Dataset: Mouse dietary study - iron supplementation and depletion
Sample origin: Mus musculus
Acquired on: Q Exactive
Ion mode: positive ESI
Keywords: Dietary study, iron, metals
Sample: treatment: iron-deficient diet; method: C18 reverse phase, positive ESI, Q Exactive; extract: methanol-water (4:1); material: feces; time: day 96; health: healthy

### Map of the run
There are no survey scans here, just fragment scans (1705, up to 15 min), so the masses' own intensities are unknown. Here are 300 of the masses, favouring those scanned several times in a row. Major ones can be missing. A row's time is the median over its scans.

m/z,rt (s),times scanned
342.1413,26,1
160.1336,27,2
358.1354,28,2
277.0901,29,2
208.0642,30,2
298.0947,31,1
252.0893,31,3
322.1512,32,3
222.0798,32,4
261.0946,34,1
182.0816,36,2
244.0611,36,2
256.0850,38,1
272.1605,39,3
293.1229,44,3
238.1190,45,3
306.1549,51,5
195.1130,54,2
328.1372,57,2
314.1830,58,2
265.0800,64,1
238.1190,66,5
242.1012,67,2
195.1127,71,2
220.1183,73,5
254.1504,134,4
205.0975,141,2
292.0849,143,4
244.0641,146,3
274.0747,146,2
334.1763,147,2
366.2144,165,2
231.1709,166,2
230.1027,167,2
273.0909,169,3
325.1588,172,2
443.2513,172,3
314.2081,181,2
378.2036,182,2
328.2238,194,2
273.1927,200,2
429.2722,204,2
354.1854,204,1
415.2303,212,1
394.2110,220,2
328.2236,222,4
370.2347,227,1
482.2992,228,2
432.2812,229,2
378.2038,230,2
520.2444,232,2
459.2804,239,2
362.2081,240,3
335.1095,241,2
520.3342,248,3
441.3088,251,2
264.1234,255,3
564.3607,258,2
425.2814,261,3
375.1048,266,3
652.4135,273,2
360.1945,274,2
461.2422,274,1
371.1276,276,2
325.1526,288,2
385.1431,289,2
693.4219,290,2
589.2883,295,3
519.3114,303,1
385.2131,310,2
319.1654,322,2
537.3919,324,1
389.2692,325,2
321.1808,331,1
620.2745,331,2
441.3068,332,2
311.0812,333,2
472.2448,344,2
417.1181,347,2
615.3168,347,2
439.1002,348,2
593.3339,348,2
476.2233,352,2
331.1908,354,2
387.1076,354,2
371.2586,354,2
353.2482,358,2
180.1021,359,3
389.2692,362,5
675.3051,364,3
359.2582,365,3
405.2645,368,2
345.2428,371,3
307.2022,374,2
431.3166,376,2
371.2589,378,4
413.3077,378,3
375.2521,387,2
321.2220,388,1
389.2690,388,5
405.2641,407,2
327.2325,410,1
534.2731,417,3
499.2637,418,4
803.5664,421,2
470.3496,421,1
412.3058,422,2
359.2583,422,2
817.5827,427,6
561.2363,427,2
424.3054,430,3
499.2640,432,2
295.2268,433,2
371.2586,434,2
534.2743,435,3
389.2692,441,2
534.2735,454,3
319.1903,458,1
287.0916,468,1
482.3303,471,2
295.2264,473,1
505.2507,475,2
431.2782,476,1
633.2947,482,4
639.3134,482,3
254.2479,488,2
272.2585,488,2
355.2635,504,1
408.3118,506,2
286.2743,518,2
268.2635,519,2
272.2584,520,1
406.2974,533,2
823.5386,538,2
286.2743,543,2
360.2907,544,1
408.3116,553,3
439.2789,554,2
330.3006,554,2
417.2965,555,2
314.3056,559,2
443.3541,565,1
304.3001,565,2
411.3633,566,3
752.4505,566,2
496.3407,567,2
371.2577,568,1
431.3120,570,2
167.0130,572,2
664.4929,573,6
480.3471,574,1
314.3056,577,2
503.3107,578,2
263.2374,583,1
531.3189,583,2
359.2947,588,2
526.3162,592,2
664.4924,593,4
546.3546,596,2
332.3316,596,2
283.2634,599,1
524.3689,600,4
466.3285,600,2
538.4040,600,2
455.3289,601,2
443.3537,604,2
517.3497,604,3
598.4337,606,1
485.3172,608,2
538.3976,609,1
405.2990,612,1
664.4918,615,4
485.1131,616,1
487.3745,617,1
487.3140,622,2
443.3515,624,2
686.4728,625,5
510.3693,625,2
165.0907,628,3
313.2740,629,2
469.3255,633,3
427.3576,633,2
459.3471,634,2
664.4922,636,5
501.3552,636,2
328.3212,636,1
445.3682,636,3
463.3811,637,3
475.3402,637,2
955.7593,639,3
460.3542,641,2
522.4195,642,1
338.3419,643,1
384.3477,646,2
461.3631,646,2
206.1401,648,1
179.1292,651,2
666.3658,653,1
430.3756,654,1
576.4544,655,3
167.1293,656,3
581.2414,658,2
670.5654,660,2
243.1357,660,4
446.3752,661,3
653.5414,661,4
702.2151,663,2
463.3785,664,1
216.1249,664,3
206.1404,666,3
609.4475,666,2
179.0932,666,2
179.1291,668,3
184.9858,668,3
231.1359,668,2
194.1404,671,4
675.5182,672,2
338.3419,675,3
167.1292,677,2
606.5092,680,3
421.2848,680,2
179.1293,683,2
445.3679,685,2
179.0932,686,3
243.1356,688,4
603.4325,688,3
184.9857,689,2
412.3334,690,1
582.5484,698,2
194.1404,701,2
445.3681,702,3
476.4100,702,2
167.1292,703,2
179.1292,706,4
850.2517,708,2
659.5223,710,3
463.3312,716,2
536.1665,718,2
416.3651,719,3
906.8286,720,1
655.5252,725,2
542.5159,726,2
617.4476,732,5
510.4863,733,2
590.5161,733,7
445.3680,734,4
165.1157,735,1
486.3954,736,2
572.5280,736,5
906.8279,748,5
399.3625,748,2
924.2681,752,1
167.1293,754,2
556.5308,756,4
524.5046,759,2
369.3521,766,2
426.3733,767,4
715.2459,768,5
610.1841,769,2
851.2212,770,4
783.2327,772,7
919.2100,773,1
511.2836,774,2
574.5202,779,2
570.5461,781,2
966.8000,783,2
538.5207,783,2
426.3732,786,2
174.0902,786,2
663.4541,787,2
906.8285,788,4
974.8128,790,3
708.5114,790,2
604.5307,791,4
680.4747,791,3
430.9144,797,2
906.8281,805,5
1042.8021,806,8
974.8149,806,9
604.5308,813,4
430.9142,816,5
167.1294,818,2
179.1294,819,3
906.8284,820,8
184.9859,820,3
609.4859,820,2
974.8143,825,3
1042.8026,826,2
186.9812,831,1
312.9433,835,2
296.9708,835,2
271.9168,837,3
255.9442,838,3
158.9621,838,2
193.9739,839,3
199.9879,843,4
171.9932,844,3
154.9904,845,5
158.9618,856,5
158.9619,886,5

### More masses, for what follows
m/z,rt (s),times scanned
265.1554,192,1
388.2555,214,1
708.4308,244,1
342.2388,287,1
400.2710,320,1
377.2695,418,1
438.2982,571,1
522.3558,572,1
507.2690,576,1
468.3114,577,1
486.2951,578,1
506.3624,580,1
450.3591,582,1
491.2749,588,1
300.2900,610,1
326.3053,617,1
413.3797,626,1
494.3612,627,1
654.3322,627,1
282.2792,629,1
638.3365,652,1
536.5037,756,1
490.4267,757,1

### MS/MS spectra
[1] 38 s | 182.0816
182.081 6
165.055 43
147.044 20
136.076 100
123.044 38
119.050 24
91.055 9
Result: [M+H]+ of Tyrosine (C9H11NO3); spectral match. C(N)(Cc1ccc(O)cc1)C(=O)O. Class: Organic acids and derivatives > Carboxylic acids and derivatives.
Fragment ions:
91.055 C7H7+ (C2H5NO3 lost)
119.050 C8H7O+ (CH5NO2 lost)
123.044 C7H7O2+ (C2H5NO lost)
136.076 C8H10NO+ (CH2O2 lost)
147.044 C9H7O2+ (H2O + NH3 lost)
165.055 C9H9O3+ (NH3 lost)
182.081 precursor

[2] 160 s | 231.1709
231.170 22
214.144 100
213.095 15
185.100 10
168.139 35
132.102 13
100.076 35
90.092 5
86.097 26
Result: [M+H]+ of C11H22N2O3; a weak lead is 2-(5-aminopentanoylamino)-4-methylpentanoic acid, CC(C)CC(NC(=O)CCCCN)C(=O)O or something close to it. Class: Carboxylic acids and derivatives.
Fragment ions:
86.097 C5H12N+
90.092 C4H12NO+
100.076 C5H10NO+
132.102 C6H14NO2+ (C5H9NO lost)
168.139 C10H18NO+ (CH5NO2 lost)
214.144 C11H20NO3+ (NH3 lost)
231.170 precursor

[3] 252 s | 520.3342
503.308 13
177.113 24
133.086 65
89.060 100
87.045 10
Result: [M+NH4]+, C22H46O12, OCCOCCOCCOCCOCCOCCOCCOCCOCCOCCOCCO, undecaethylene glycol [level 2]. Class: Organooxygen compounds.
Fragment ions:
87.045 C4H7O2+
89.060 C4H9O2+
133.086 C6H13O3+
177.113 C8H17O4+
503.308 C22H47O12+ (NH3 lost)

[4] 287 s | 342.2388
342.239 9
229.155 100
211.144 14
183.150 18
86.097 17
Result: [M+H]+ of C17H31N3O4: diprotin A, CCC(C)C(N)C(=O)N1CCCC1C(=O)NC(C(=O)O)C(C)CC, or an isomer much like it. Class: Carboxylic acids and derivatives.
Fragment ions:
86.097 C5H12N+
183.150 C10H19N2O+
211.144 C11H19N2O2+
229.155 C11H21N2O3+
342.239 precursor
Candidates for C17H31N3O4 [M+H]+, with the chance of each:
diprotin A, CCC(C)C(N)C(=O)N1CCCC1C(=O)NC(C(=O)O)C(C)CC (0.17)
Leu-Pro-Ile, CCC(C)C(NC(=O)C1CCCN1C(=O)C(N)CC(C)C)C(=O)O (0.07)
Ile-Pro-Leu, CCC(C)C(N)C(=O)N1CCCC1C(=O)NC(CC(C)C)C(=O)O (0.06)
Leu-Pro-Leu, CC(C)CC(N)C(=O)N1CCCC1C(=O)NC(CC(C)C)C(=O)O (0.05)
not listed (0.65)

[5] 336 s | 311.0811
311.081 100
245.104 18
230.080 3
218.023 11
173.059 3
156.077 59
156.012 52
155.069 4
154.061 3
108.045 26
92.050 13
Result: Sulfadimethoxine, C12H14N4O4S, [M+H]+, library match (level 2). SMILES COc1cc(NS(=O)(=O)c2ccc(N)cc2)nc(OC)n1. (Benzenoids > Benzene and substituted derivatives).
Fragment ions:
92.050 C6H6N+
108.045 C6H6NO+
154.061 C6H8N3O2+
156.012 C6H6NO2S+
156.077 C6H10N3O2+
218.023 C6H8N3O4S+ (C6H7N lost)
245.104 C12H13N4O2+ (H2O2S lost)
311.081 precursor

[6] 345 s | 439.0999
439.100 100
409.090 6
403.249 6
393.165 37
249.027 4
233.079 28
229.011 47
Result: [M+Na]+ of C21H20O9; a weak lead is Cleomiscosin C, COc1cc(C2Oc3c(OC)cc4ccc(=O)oc4c3OC2CO)cc(OC)c1O or something close to it.
Fragment ions:
229.011 C10H6NaO5+
233.079 C11H14NaO4+
409.090 C20H18NaO8+ (CH2O lost)
439.100 precursor
Candidates for C21H20O9 [M+Na]+, with the chance of each:
Cleomiscosin C, COc1cc(C2Oc3c(OC)cc4ccc(=O)oc4c3OC2CO)cc(OC)c1O (0.18)
Aleuritin, COc1cc(C2Oc3c(OC)cc4oc(=O)ccc4c3OC2CO)cc(OC)c1O (0.12)
Clemiscosin D, COc1cc(C2Oc3c(c(OC)cc4ccc(=O)oc34)OC2CO)cc(OC)c1O (0.06)
not listed (0.64)

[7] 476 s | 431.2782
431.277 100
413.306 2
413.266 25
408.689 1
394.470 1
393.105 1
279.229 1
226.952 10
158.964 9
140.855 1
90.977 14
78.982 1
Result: [M+Na]+ of C24H40O5; a weak lead is cholic acid, CC(CCC(=O)O)C1CCC2C3C(O)CC4CC(O)CCC4(C)C3CC(O)C12C or something close to it.

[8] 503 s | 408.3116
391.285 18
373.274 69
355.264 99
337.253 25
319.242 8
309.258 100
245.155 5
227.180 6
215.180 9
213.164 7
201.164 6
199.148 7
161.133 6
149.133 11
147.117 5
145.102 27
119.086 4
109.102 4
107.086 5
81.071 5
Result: C24H38O4, [M+NH4]+: 12-Ketolithocholic acid or an isomer (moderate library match). CC(CCC(=O)O)C1CCC2C3CCC4CC(O)CCC4(C)C3CC(=O)C12C. Belongs to Lipids and lipid-like molecules > Steroids and steroid derivatives.
Fragment ions:
81.071 C6H9+
107.086 C8H11+
109.102 C8H13+
119.086 C9H11+
145.102 C11H13+
147.117 C11H15+
149.133 C11H17+
161.133 C12H17+
199.148 C15H19+
201.164 C15H21+
213.164 C16H21+
215.180 C16H23+
309.258 C23H33+
337.253 C24H33O+
355.264 C24H35O2+ (2 H2O + NH3 lost)
373.274 C24H37O3+ (H2O + NH3 lost)
391.285 C24H39O4+ (NH3 lost)

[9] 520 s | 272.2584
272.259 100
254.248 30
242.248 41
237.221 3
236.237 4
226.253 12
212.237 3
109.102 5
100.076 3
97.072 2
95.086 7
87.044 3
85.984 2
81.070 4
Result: [M+H]+ of C16H33NO2; a weak lead is 3-dehydrohexadecasphinganine, CCCCCCCCCCCCCC(=O)C(N)CO or something close to it.
Fragment ions:
81.070 C6H9+
87.044 C4H7O2+
95.086 C7H11+
100.076 C5H10NO+
109.102 C8H13+
212.237 C14H30N+ (C2H4O2 lost)
226.253 C15H32N+ (CH2O2 lost)
236.237 C16H30N+ (2 H2O lost)
237.221 C16H29O+ (H2O + NH3 lost)
242.248 C15H32NO+ (CH2O lost)
254.248 C16H32NO+ (H2O lost)
272.259 precursor

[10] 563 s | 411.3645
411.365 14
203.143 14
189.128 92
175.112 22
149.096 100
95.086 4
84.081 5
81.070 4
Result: [M+H]+ of C29H46O; a weak lead is CC(C)=CCCC(C)CCCC(C)=CCCC1(C)CCc2cc(C)c(C)c(C)c2O1 or something close to it. Class: Prenol lipids.
Fragment ions:
81.070 C6H9+
95.086 C7H11+
149.096 C10H13O+
175.112 C12H15O+
189.128 C13H17O+
203.143 C14H19O+
411.365 precursor
Candidates, with the chance of each:
CC(C)=CCCC(C)CCCC(C)=CCCC1(C)CCc2cc(C)c(C)c(C)c2O1 as [M+H]+ (0.09)
CC(C)=CCCC(C)CCCC(C)CCCC1(C)CCc2c(C)c(O)c(C)c(C)c2O1 as [M+H-H2O]+ (0.06)
CC(C)=CCCC(C)CCCC(C)=CCCC1(C)CCc2c(C)cc(C)c(C)c2O1 as [M+H]+ (in silico) (0.03)
not listed (0.82)

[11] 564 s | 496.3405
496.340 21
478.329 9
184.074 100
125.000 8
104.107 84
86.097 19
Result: Level 3: LPC 16:0 | C24H50NO7P | [M+H]+.
Fragment ions:
86.097 C5H12N+
104.107 C5H14NO+
125.000 C2H6O4P+
184.074 C5H15NO4P+
478.329 C24H49NO6P+ (H2O lost)
496.340 precursor

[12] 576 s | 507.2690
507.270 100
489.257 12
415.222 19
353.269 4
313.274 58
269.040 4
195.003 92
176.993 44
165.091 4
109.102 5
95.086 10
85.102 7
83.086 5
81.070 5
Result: [M+Na]+ of LPG 16:0, C22H45O9P.
Fragment ions:
81.070 C6H9+
83.086 C6H11+
85.102 C6H13+
95.086 C7H11+
109.102 C8H13+
165.091 C10H13O2+
176.993 C3H7NaO5P+
195.003 C3H9NaO6P+
313.274 C19H37O3+
353.269 C21H37O4+
415.222 C19H37NaO6P+ (C3H8O3 lost)
507.270 precursor

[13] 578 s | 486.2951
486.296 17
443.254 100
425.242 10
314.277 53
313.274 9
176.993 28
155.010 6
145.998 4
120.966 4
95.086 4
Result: Likely the lipid LPE O-18:2 (C23H46NO6P, [M+Na]+).
Fragment ions:
95.086 C7H11+
145.998 C2H6NNaO3P+
176.993 C3H7NaO5P+
313.274 C19H37O3+
425.242 C21H39NaO5P+ (C2H7NO lost)
443.254 C21H41NaO6P+ (C2H5N lost)
486.296 precursor

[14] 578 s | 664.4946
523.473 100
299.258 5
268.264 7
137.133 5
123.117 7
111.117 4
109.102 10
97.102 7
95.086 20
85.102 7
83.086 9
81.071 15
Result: PE 30:0, C35H70NO8P, [M+H]+; phosphatidylethanolamine by its class-specific fragments.
Fragment ions:
81.071 C6H9+
83.086 C6H11+
85.102 C6H13+
95.086 C7H11+
97.102 C7H13+
109.102 C8H13+
111.117 C8H15+
123.117 C9H15+
137.133 C10H17+
268.264 C17H34NO+
299.258 C18H35O3+
523.473 C33H63O4+

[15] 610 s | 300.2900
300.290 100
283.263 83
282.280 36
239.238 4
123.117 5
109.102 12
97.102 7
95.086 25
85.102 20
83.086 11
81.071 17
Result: Likely Palmitoylethanolamide, CCCCCCCCCCCCCCCC(=O)NCCO or a close isomer (C18H37NO2, [M+H]+). Class: Organonitrogen compounds.
Fragment ions:
81.071 C6H9+
83.086 C6H11+
85.102 C6H13+
95.086 C7H11+
97.102 C7H13+
109.102 C8H13+
123.117 C9H15+
239.238 C16H31O+ (C2H7NO lost)
282.280 C18H36NO+ (H2O lost)
283.263 C18H35O2+ (NH3 lost)
300.290 precursor

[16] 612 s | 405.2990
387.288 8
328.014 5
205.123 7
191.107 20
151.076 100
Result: Likely 11'-Carboxy-gamma-chromanol, Cc1c(O)cc2c(c1C)OC(C)(CCCC(C)CCCC(C)CCC(=O)O)CC2 or a close isomer (C25H40O4, [M+H]+). Class: Prenol lipids.
Fragment ions:
151.076 C9H11O2+
191.107 C12H15O2+
205.123 C13H17O2+

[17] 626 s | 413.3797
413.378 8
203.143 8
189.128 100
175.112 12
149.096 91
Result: [M+H-H2O]+ of C29H50O2: alpha-Tocopherol, Cc1c(C)c2c(c(C)c1O)CCC(C)(CCCC(C)CCCC(C)CCCC(C)C)O2, or an isomer much like it.
Fragment ions:
149.096 C10H13O+
175.112 C12H15O+
189.128 C13H17O+
203.143 C14H19O+
413.378 precursor

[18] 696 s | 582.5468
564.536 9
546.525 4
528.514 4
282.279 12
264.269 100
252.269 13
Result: [M+H]+ of Cer 36:1;O3, C36H71NO4.
Fragment ions:
252.269 C17H34N+
264.269 C18H34N+
282.279 C18H36NO+
528.514 C36H66NO+ (3 H2O lost)
546.525 C36H68NO2+ (2 H2O lost)
564.536 C36H70NO3+ (H2O lost)

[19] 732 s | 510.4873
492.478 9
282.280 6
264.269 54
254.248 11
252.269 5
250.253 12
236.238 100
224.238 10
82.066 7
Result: Cer 32:1;O2, C32H63NO3, [M+H]+; ceramide by its class-specific fragments.
Fragment ions:
82.066 C5H8N+
224.238 C15H30N+
236.238 C16H30N+
250.253 C17H32N+
252.269 C17H34N+
254.248 C16H32NO+
264.269 C18H34N+
282.280 C18H36NO+
492.478 C32H62NO2+ (H2O lost)

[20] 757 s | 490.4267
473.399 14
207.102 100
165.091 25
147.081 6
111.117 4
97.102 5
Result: C31H52O3, seen as [M+NH4]+. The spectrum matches alpha-TOCHOPHERYL ACETATE, CC(=O)Oc1c(C)c(C)c2c(c1C)CCC(C)(CCCC(C)CCCC(C)CCCC(C)C)O2 (MSI level 2). Branching and double-bond position are not determined by this spectrum. (Lipids and lipid-like molecules / Prenol lipids).
Fragment ions:
97.102 C7H13+
111.117 C8H15+
147.081 C10H11O+
165.091 C10H13O2+
207.102 C12H15O3+

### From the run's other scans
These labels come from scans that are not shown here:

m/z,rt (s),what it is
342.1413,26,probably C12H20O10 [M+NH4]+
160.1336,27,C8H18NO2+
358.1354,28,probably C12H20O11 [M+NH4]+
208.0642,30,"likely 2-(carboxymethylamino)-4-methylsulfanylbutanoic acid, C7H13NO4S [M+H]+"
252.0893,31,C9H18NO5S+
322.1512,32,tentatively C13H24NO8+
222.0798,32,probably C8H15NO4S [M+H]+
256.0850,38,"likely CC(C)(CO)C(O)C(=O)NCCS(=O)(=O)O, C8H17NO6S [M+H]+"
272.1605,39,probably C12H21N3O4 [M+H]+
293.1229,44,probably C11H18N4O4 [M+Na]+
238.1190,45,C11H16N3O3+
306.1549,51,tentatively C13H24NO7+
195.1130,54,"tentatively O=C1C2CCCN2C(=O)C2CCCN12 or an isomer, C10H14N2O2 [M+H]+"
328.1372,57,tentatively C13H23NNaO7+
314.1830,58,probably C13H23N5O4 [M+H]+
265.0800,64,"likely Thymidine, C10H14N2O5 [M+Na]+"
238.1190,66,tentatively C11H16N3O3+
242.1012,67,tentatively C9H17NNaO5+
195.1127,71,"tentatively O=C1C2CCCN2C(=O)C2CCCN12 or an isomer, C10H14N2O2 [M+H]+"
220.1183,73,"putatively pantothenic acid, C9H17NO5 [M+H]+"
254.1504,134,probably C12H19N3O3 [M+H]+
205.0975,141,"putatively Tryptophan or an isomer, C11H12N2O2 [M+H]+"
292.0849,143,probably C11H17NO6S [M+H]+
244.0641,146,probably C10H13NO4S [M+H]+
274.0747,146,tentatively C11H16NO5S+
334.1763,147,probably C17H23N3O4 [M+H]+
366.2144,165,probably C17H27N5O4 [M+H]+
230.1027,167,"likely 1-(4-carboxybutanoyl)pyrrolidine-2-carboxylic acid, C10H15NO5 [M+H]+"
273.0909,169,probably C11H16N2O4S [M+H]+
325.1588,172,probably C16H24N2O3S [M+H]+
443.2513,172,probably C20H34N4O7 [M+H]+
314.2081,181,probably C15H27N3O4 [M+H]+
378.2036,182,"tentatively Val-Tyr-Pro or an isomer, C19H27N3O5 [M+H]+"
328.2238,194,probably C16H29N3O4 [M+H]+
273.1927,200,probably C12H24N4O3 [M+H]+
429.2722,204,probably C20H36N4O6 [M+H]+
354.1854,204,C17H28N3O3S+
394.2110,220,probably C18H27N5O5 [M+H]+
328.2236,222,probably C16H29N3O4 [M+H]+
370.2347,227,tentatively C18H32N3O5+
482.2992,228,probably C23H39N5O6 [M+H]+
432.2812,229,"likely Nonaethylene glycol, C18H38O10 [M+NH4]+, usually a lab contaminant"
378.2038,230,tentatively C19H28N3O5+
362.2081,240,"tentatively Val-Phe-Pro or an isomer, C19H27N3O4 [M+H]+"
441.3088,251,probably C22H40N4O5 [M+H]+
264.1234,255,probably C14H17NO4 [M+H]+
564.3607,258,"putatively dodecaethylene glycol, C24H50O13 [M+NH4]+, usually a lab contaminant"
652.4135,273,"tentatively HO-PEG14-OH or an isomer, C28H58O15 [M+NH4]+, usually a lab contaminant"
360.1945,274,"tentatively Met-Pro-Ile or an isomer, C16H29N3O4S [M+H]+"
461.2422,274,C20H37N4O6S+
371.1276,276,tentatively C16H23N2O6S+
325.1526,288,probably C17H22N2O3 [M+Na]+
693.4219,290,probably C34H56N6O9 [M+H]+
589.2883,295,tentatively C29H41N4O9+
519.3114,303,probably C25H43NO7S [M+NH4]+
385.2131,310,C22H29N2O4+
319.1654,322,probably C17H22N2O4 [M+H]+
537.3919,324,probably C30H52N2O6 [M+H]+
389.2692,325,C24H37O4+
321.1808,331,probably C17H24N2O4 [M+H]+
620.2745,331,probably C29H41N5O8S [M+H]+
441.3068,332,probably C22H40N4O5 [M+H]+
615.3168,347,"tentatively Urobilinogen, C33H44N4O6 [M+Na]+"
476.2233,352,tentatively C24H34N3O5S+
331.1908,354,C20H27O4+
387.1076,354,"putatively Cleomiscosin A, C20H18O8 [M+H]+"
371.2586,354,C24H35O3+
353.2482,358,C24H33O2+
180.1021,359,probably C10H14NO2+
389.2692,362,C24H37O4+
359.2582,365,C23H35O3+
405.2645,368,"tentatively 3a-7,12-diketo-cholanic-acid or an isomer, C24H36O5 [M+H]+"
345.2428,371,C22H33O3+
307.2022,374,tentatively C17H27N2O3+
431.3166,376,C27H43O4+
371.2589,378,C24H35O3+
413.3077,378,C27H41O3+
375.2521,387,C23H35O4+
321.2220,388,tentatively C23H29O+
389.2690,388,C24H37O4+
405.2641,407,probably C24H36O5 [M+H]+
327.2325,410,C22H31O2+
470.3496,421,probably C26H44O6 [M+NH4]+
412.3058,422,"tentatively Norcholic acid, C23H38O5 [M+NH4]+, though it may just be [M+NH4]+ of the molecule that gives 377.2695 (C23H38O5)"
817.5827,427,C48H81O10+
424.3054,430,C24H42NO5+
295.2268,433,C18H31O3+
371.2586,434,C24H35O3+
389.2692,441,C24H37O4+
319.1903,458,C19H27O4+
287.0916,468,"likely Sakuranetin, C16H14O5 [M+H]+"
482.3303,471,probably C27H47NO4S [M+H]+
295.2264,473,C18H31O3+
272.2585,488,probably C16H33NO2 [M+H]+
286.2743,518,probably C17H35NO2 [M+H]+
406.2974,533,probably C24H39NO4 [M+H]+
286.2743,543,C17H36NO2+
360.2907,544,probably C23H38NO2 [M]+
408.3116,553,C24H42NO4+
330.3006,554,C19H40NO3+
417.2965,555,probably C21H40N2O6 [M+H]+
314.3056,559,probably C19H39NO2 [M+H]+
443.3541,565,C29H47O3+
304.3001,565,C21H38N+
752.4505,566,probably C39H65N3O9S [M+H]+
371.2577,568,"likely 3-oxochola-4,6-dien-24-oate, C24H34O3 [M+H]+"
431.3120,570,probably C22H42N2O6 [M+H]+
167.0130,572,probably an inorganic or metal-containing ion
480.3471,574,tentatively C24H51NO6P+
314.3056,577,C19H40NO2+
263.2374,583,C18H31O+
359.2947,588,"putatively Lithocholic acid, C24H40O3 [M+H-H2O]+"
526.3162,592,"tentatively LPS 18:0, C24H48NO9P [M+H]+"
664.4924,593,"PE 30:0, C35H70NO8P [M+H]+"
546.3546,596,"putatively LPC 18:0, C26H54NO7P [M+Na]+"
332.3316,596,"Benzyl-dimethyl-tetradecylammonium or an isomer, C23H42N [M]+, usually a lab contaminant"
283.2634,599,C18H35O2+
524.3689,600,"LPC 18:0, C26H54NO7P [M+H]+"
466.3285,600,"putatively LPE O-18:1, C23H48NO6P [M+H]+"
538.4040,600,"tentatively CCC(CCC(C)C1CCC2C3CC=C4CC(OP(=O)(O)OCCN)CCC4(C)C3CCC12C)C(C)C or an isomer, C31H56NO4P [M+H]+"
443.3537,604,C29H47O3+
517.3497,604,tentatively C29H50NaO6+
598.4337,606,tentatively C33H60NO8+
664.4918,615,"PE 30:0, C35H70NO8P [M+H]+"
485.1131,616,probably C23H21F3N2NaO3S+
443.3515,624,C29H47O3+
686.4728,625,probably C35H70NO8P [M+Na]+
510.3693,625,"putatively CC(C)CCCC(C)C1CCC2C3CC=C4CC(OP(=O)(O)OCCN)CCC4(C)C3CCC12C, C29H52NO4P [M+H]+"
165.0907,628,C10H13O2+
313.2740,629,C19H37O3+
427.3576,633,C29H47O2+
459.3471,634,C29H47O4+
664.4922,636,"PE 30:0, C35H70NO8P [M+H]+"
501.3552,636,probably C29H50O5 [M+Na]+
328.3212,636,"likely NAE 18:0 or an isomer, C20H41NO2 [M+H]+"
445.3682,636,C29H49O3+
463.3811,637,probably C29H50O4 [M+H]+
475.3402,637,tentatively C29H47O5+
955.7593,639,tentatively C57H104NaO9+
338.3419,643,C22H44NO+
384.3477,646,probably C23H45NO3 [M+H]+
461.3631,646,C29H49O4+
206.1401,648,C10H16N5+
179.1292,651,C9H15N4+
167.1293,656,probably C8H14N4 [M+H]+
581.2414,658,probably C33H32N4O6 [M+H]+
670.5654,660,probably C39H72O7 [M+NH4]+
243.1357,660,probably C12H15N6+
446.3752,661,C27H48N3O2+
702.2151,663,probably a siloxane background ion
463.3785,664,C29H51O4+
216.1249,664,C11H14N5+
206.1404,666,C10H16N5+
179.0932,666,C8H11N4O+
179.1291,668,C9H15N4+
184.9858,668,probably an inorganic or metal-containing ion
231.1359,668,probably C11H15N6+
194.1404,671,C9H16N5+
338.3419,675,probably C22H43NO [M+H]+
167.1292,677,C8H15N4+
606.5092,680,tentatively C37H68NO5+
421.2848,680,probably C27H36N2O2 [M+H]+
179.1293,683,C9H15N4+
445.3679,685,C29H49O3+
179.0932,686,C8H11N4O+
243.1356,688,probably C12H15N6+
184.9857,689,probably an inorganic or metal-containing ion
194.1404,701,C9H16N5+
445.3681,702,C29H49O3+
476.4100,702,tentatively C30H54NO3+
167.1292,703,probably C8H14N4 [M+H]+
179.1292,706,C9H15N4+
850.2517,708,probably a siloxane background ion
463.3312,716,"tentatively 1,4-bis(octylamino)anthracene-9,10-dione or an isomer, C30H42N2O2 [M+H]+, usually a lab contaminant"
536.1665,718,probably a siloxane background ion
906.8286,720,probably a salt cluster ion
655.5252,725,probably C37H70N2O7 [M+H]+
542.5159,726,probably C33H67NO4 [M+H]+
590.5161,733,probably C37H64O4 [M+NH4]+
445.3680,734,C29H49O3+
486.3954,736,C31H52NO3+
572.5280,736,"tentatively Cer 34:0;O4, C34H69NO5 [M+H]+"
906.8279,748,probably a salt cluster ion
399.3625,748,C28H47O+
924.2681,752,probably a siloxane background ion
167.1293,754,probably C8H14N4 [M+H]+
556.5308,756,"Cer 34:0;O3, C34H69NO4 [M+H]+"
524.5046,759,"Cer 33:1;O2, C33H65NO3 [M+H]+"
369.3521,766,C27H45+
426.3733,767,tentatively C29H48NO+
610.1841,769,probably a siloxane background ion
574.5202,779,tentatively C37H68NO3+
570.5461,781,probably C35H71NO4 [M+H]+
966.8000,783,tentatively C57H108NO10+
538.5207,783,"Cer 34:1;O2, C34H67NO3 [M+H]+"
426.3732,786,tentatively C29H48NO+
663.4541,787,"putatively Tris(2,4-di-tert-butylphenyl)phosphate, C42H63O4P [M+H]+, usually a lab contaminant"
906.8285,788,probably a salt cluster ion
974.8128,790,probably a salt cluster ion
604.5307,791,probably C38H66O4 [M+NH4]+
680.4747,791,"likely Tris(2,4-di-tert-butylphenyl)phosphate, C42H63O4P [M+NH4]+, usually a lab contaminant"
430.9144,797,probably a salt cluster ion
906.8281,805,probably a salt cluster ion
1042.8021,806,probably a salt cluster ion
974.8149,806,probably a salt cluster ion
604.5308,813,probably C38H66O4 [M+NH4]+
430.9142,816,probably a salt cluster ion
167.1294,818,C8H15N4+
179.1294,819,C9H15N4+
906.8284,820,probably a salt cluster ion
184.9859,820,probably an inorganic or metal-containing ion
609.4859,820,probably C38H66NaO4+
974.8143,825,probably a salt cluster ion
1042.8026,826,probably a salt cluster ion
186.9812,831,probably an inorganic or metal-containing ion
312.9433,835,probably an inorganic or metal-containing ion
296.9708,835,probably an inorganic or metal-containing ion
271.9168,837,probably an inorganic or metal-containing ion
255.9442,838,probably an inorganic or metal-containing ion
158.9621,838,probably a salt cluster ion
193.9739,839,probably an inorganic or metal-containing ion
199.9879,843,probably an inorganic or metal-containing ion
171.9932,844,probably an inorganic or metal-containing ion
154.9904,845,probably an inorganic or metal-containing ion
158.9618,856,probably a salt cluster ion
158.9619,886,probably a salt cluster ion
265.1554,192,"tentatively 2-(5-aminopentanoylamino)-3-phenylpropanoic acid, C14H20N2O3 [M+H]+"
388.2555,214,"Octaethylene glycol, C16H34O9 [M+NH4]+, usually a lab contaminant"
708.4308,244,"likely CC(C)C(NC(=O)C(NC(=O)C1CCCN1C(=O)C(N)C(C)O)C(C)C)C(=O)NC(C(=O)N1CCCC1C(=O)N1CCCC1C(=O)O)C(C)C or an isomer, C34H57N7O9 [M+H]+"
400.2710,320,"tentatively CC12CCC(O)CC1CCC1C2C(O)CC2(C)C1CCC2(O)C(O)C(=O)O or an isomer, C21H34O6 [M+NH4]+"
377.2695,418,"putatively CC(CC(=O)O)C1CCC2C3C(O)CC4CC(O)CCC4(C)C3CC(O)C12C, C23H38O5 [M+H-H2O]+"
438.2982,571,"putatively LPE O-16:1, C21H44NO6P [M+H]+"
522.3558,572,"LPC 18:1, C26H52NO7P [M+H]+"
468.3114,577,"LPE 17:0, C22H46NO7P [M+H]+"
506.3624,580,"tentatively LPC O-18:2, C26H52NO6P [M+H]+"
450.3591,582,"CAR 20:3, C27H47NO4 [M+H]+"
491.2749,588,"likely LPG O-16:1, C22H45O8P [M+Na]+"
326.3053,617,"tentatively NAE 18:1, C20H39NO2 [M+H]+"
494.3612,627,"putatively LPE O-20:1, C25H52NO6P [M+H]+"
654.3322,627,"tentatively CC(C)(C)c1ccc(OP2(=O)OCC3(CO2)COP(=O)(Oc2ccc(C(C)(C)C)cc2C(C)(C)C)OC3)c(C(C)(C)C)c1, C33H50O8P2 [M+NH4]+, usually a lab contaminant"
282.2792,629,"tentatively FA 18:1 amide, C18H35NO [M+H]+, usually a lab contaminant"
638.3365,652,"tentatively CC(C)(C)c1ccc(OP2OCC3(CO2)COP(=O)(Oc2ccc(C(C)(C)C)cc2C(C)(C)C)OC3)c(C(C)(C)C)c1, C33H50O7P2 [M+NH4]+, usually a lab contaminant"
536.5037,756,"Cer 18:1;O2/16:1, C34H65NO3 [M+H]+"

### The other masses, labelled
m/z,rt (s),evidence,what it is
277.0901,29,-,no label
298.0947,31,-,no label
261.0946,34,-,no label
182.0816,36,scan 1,"putatively Tyrosine, C9H11NO3 [M+H]+"
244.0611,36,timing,probably [M+Na]+ of the molecule that gives 222.0798 (C8H15NO4S)
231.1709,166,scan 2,"tentatively 2-(5-aminopentanoylamino)-4-methylpentanoic acid or an isomer, C11H22N2O3 [M+H]+"
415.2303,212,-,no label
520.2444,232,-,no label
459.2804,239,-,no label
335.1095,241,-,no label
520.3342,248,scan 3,"putatively undecaethylene glycol, C22H46O12 [M+NH4]+, usually a lab contaminant"
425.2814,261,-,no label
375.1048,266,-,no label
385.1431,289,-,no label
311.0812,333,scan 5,"putatively Sulfadimethoxine, C12H14N4O4S [M+H]+, often an added standard"
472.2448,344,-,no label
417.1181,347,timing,probably [M+H]+ of the molecule that gives 439.1002 (tentatively Cleomiscosin C or an isomer)
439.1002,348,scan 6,"tentatively Cleomiscosin C or an isomer, C21H20O9 [M+Na]+"
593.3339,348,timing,probably [M+H]+ of the molecule that gives 615.3168 (tentatively Urobilinogen)
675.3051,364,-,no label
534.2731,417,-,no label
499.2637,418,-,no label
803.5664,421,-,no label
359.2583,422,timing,probably [M+H-2H2O]+ of the molecule that gives 377.2695 (C23H38O5)
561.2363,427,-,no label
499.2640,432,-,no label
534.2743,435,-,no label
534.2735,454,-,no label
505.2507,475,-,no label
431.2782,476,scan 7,"tentatively cholic acid or an isomer, C24H40O5 [M+Na]+"
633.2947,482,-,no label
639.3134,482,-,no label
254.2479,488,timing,probably [M+H-H2O]+ of the molecule that gives 272.2585 (C16H33NO2)
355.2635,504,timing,probably [M+H-2H2O]+ of the molecule that gives 408.3118 (tentatively 12-Ketolithocholic acid or an isomer)
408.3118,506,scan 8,"tentatively 12-Ketolithocholic acid or an isomer, C24H38O4 [M+NH4]+"
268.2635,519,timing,probably [M+H-H2O]+ of the molecule that gives 286.2743 (C17H35NO2)
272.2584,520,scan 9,"tentatively 3-dehydrohexadecasphinganine or an isomer, C16H33NO2 [M+H]+"
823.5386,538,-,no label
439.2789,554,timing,probably [M+Na]+ of the molecule that gives 417.2965 (C21H40N2O6)
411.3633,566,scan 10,"tentatively CC(C)=CCCC(C)CCCC(C)=CCCC1(C)CCc2cc(C)c(C)c(C)c2O1 or an isomer, C29H46O [M+H]+"
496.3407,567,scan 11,"LPC 16:0, C24H50NO7P [M+H]+"
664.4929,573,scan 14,"PE 30:0, C35H70NO8P [M+H]+"
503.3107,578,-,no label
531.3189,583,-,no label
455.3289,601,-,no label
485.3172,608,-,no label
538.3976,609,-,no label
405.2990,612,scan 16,"likely 11'-Carboxy-gamma-chromanol or an isomer, C25H40O4 [M+H]+"
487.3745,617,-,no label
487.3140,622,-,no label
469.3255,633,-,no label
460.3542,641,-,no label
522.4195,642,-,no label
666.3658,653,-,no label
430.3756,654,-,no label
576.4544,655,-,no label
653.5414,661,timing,probably [M+H]+ of the molecule that gives 670.5654 (C39H72O7)
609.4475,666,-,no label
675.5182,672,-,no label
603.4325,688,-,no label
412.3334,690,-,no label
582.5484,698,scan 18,"Cer 36:1;O3, C36H71NO4 [M+H]+"
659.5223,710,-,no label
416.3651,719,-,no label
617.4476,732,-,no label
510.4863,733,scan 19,"Cer 32:1;O2, C32H63NO3 [M+H]+"
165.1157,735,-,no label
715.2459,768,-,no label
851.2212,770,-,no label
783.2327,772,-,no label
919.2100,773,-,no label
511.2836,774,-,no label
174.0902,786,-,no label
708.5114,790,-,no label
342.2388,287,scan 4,"diprotin A or an isomer, C17H31N3O4 [M+H]+"
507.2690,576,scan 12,"LPG 16:0, C22H45O9P [M+Na]+"
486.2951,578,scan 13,"likely LPE O-18:2, C23H46NO6P [M+Na]+"
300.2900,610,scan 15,"likely Palmitoylethanolamide or an isomer, C18H37NO2 [M+H]+"
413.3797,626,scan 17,"alpha-Tocopherol or an isomer, C29H50O2 [M+H-H2O]+"
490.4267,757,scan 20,"putatively alpha-TOCHOPHERYL ACETATE or an isomer, C31H52O3 [M+NH4]+"

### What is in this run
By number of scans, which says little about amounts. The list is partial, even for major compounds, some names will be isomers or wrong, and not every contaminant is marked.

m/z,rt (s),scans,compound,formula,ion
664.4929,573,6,PE 30:0,C35H70NO8P,[M+H]+
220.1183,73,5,putatively pantothenic acid,C9H17NO5,[M+H]+
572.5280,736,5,tentatively Cer 34:0;O4,C34H69NO5,[M+H]+
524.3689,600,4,LPC 18:0,C26H54NO7P,[M+H]+
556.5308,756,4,Cer 34:0;O3,C34H69NO4,[M+H]+
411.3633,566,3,tentatively CC(C)=CCCC(C)CCCC(C)=CCCC1(C)CCc2cc(C)c(C)c(C)c2O1 or an isomer,C29H46O,[M+H]+
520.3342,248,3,"putatively undecaethylene glycol, usually a lab contaminant",C22H46O12,[M+NH4]+
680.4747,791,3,"likely Tris(2,4-di-tert-butylphenyl)phosphate, usually a lab contaminant",C42H63O4P,[M+NH4]+
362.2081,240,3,tentatively Val-Phe-Pro or an isomer,C19H27N3O4,[M+H]+
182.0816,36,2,putatively Tyrosine,C9H11NO3,[M+H]+
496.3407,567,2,LPC 16:0,C24H50NO7P,[M+H]+
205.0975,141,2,putatively Tryptophan or an isomer,C11H12N2O2,[M+H]+
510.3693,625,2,putatively CC(C)CCCC(C)C1CCC2C3CC=C4CC(OP(=O)(O)OCCN)CCC4(C)C3CCC12C,C29H52NO4P,[M+H]+
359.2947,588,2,putatively Lithocholic acid,C24H40O3,[M+H-H2O]+
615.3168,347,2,tentatively Urobilinogen,C33H44N4O6,[M+Na]+
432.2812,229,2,"likely Nonaethylene glycol, usually a lab contaminant",C18H38O10,[M+NH4]+
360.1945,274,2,tentatively Met-Pro-Ile or an isomer,C16H29N3O4S,[M+H]+
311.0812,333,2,"putatively Sulfadimethoxine, often an added standard",C12H14N4O4S,[M+H]+
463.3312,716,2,"tentatively 1,4-bis(octylamino)anthracene-9,10-dione or an isomer, usually a lab contaminant",C30H42N2O2,[M+H]+
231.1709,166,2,tentatively 2-(5-aminopentanoylamino)-4-methylpentanoic acid or an isomer,C11H22N2O3,[M+H]+
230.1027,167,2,likely 1-(4-carboxybutanoyl)pyrrolidine-2-carboxylic acid,C10H15NO5,[M+H]+
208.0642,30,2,likely 2-(carboxymethylamino)-4-methylsulfanylbutanoic acid,C7H13NO4S,[M+H]+
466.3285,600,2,putatively LPE O-18:1,C23H48NO6P,[M+H]+
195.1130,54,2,tentatively O=C1C2CCCN2C(=O)C2CCCN12 or an isomer,C10H14N2O2,[M+H]+
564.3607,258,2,"putatively dodecaethylene glycol, usually a lab contaminant",C24H50O13,[M+NH4]+
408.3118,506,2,tentatively 12-Ketolithocholic acid or an isomer,C24H38O4,[M+NH4]+
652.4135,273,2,"tentatively HO-PEG14-OH or an isomer, usually a lab contaminant",C28H58O15,[M+NH4]+
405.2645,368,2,"tentatively 3a-7,12-diketo-cholanic-acid or an isomer",C24H36O5,[M+H]+
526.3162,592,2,tentatively LPS 18:0,C24H48NO9P,[M+H]+
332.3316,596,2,"Benzyl-dimethyl-tetradecylammonium or an isomer, usually a lab contaminant",C23H42N,[M]+
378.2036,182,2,tentatively Val-Tyr-Pro or an isomer,C19H27N3O5,[M+H]+
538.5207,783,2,Cer 34:1;O2,C34H67NO3,[M+H]+
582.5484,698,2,Cer 36:1;O3,C36H71NO4,[M+H]+
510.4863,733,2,Cer 32:1;O2,C32H63NO3,[M+H]+
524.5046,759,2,Cer 33:1;O2,C33H65NO3,[M+H]+
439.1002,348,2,tentatively Cleomiscosin C or an isomer,C21H20O9,[M+Na]+
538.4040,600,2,tentatively CCC(CCC(C)C1CCC2C3CC=C4CC(OP(=O)(O)OCCN)CCC4(C)C3CCC12C)C(C)C or an isomer,C31H56NO4P,[M+H]+
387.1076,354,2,putatively Cleomiscosin A,C20H18O8,[M+H]+
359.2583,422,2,putatively CC(CC(=O)O)C1CCC2C3C(O)CC4CC(O)CCC4(C)C3CC(O)C12C,C23H38O5,probably [M+H-2H2O]+
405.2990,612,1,likely 11'-Carboxy-gamma-chromanol or an isomer,C25H40O4,[M+H]+
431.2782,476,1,tentatively cholic acid or an isomer,C24H40O5,[M+Na]+
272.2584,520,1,tentatively 3-dehydrohexadecasphinganine or an isomer,C16H33NO2,[M+H]+
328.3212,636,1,likely NAE 18:0 or an isomer,C20H41NO2,[M+H]+
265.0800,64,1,likely Thymidine,C10H14N2O5,[M+Na]+
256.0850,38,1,likely CC(C)(CO)C(O)C(=O)NCCS(=O)(=O)O,C8H17NO6S,[M+H]+
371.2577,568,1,"likely 3-oxochola-4,6-dien-24-oate",C24H34O3,[M+H]+
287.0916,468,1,likely Sakuranetin,C16H14O5,[M+H]+
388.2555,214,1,"Octaethylene glycol, usually a lab contaminant",C16H34O9,[M+NH4]+
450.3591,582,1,CAR 20:3,C27H47NO4,[M+H]+
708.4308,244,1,likely CC(C)C(NC(=O)C(NC(=O)C1CCCN1C(=O)C(N)C(C)O)C(C)C)C(=O)NC(C(=O)N1CCCC1C(=O)N1CCCC1C(=O)O)C(C)C or an isomer,C34H57N7O9,[M+H]+
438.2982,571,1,putatively LPE O-16:1,C21H44NO6P,[M+H]+
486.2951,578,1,likely LPE O-18:2,C23H46NO6P,[M+Na]+
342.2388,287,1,diprotin A or an isomer,C17H31N3O4,[M+H]+
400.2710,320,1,tentatively CC12CCC(O)CC1CCC1C2C(O)CC2(C)C1CCC2(O)C(O)C(=O)O or an isomer,C21H34O6,[M+NH4]+
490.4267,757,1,putatively alpha-TOCHOPHERYL ACETATE or an isomer,C31H52O3,[M+NH4]+
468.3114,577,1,LPE 17:0,C22H46NO7P,[M+H]+
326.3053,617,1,tentatively NAE 18:1,C20H39NO2,[M+H]+
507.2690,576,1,LPG 16:0,C22H45O9P,[M+Na]+
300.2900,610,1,likely Palmitoylethanolamide or an isomer,C18H37NO2,[M+H]+
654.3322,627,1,"tentatively CC(C)(C)c1ccc(OP2(=O)OCC3(CO2)COP(=O)(Oc2ccc(C(C)(C)C)cc2C(C)(C)C)OC3)c(C(C)(C)C)c1, usually a lab contaminant",C33H50O8P2,[M+NH4]+
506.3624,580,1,tentatively LPC O-18:2,C26H52NO6P,[M+H]+
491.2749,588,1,likely LPG O-16:1,C22H45O8P,[M+Na]+
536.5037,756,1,Cer 18:1;O2/16:1,C34H65NO3,[M+H]+
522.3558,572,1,LPC 18:1,C26H52NO7P,[M+H]+
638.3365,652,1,"tentatively CC(C)(C)c1ccc(OP2OCC3(CO2)COP(=O)(Oc2ccc(C(C)(C)C)cc2C(C)(C)C)OC3)c(C(C)(C)C)c1, usually a lab contaminant",C33H50O7P2,[M+NH4]+
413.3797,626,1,alpha-Tocopherol or an isomer,C29H50O2,[M+H-H2O]+
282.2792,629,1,"tentatively FA 18:1 amide, usually a lab contaminant",C18H35NO,[M+H]+
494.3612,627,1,putatively LPE O-20:1,C25H52NO6P,[M+H]+
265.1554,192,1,tentatively 2-(5-aminopentanoylamino)-3-phenylpropanoic acid,C14H20N2O3,[M+H]+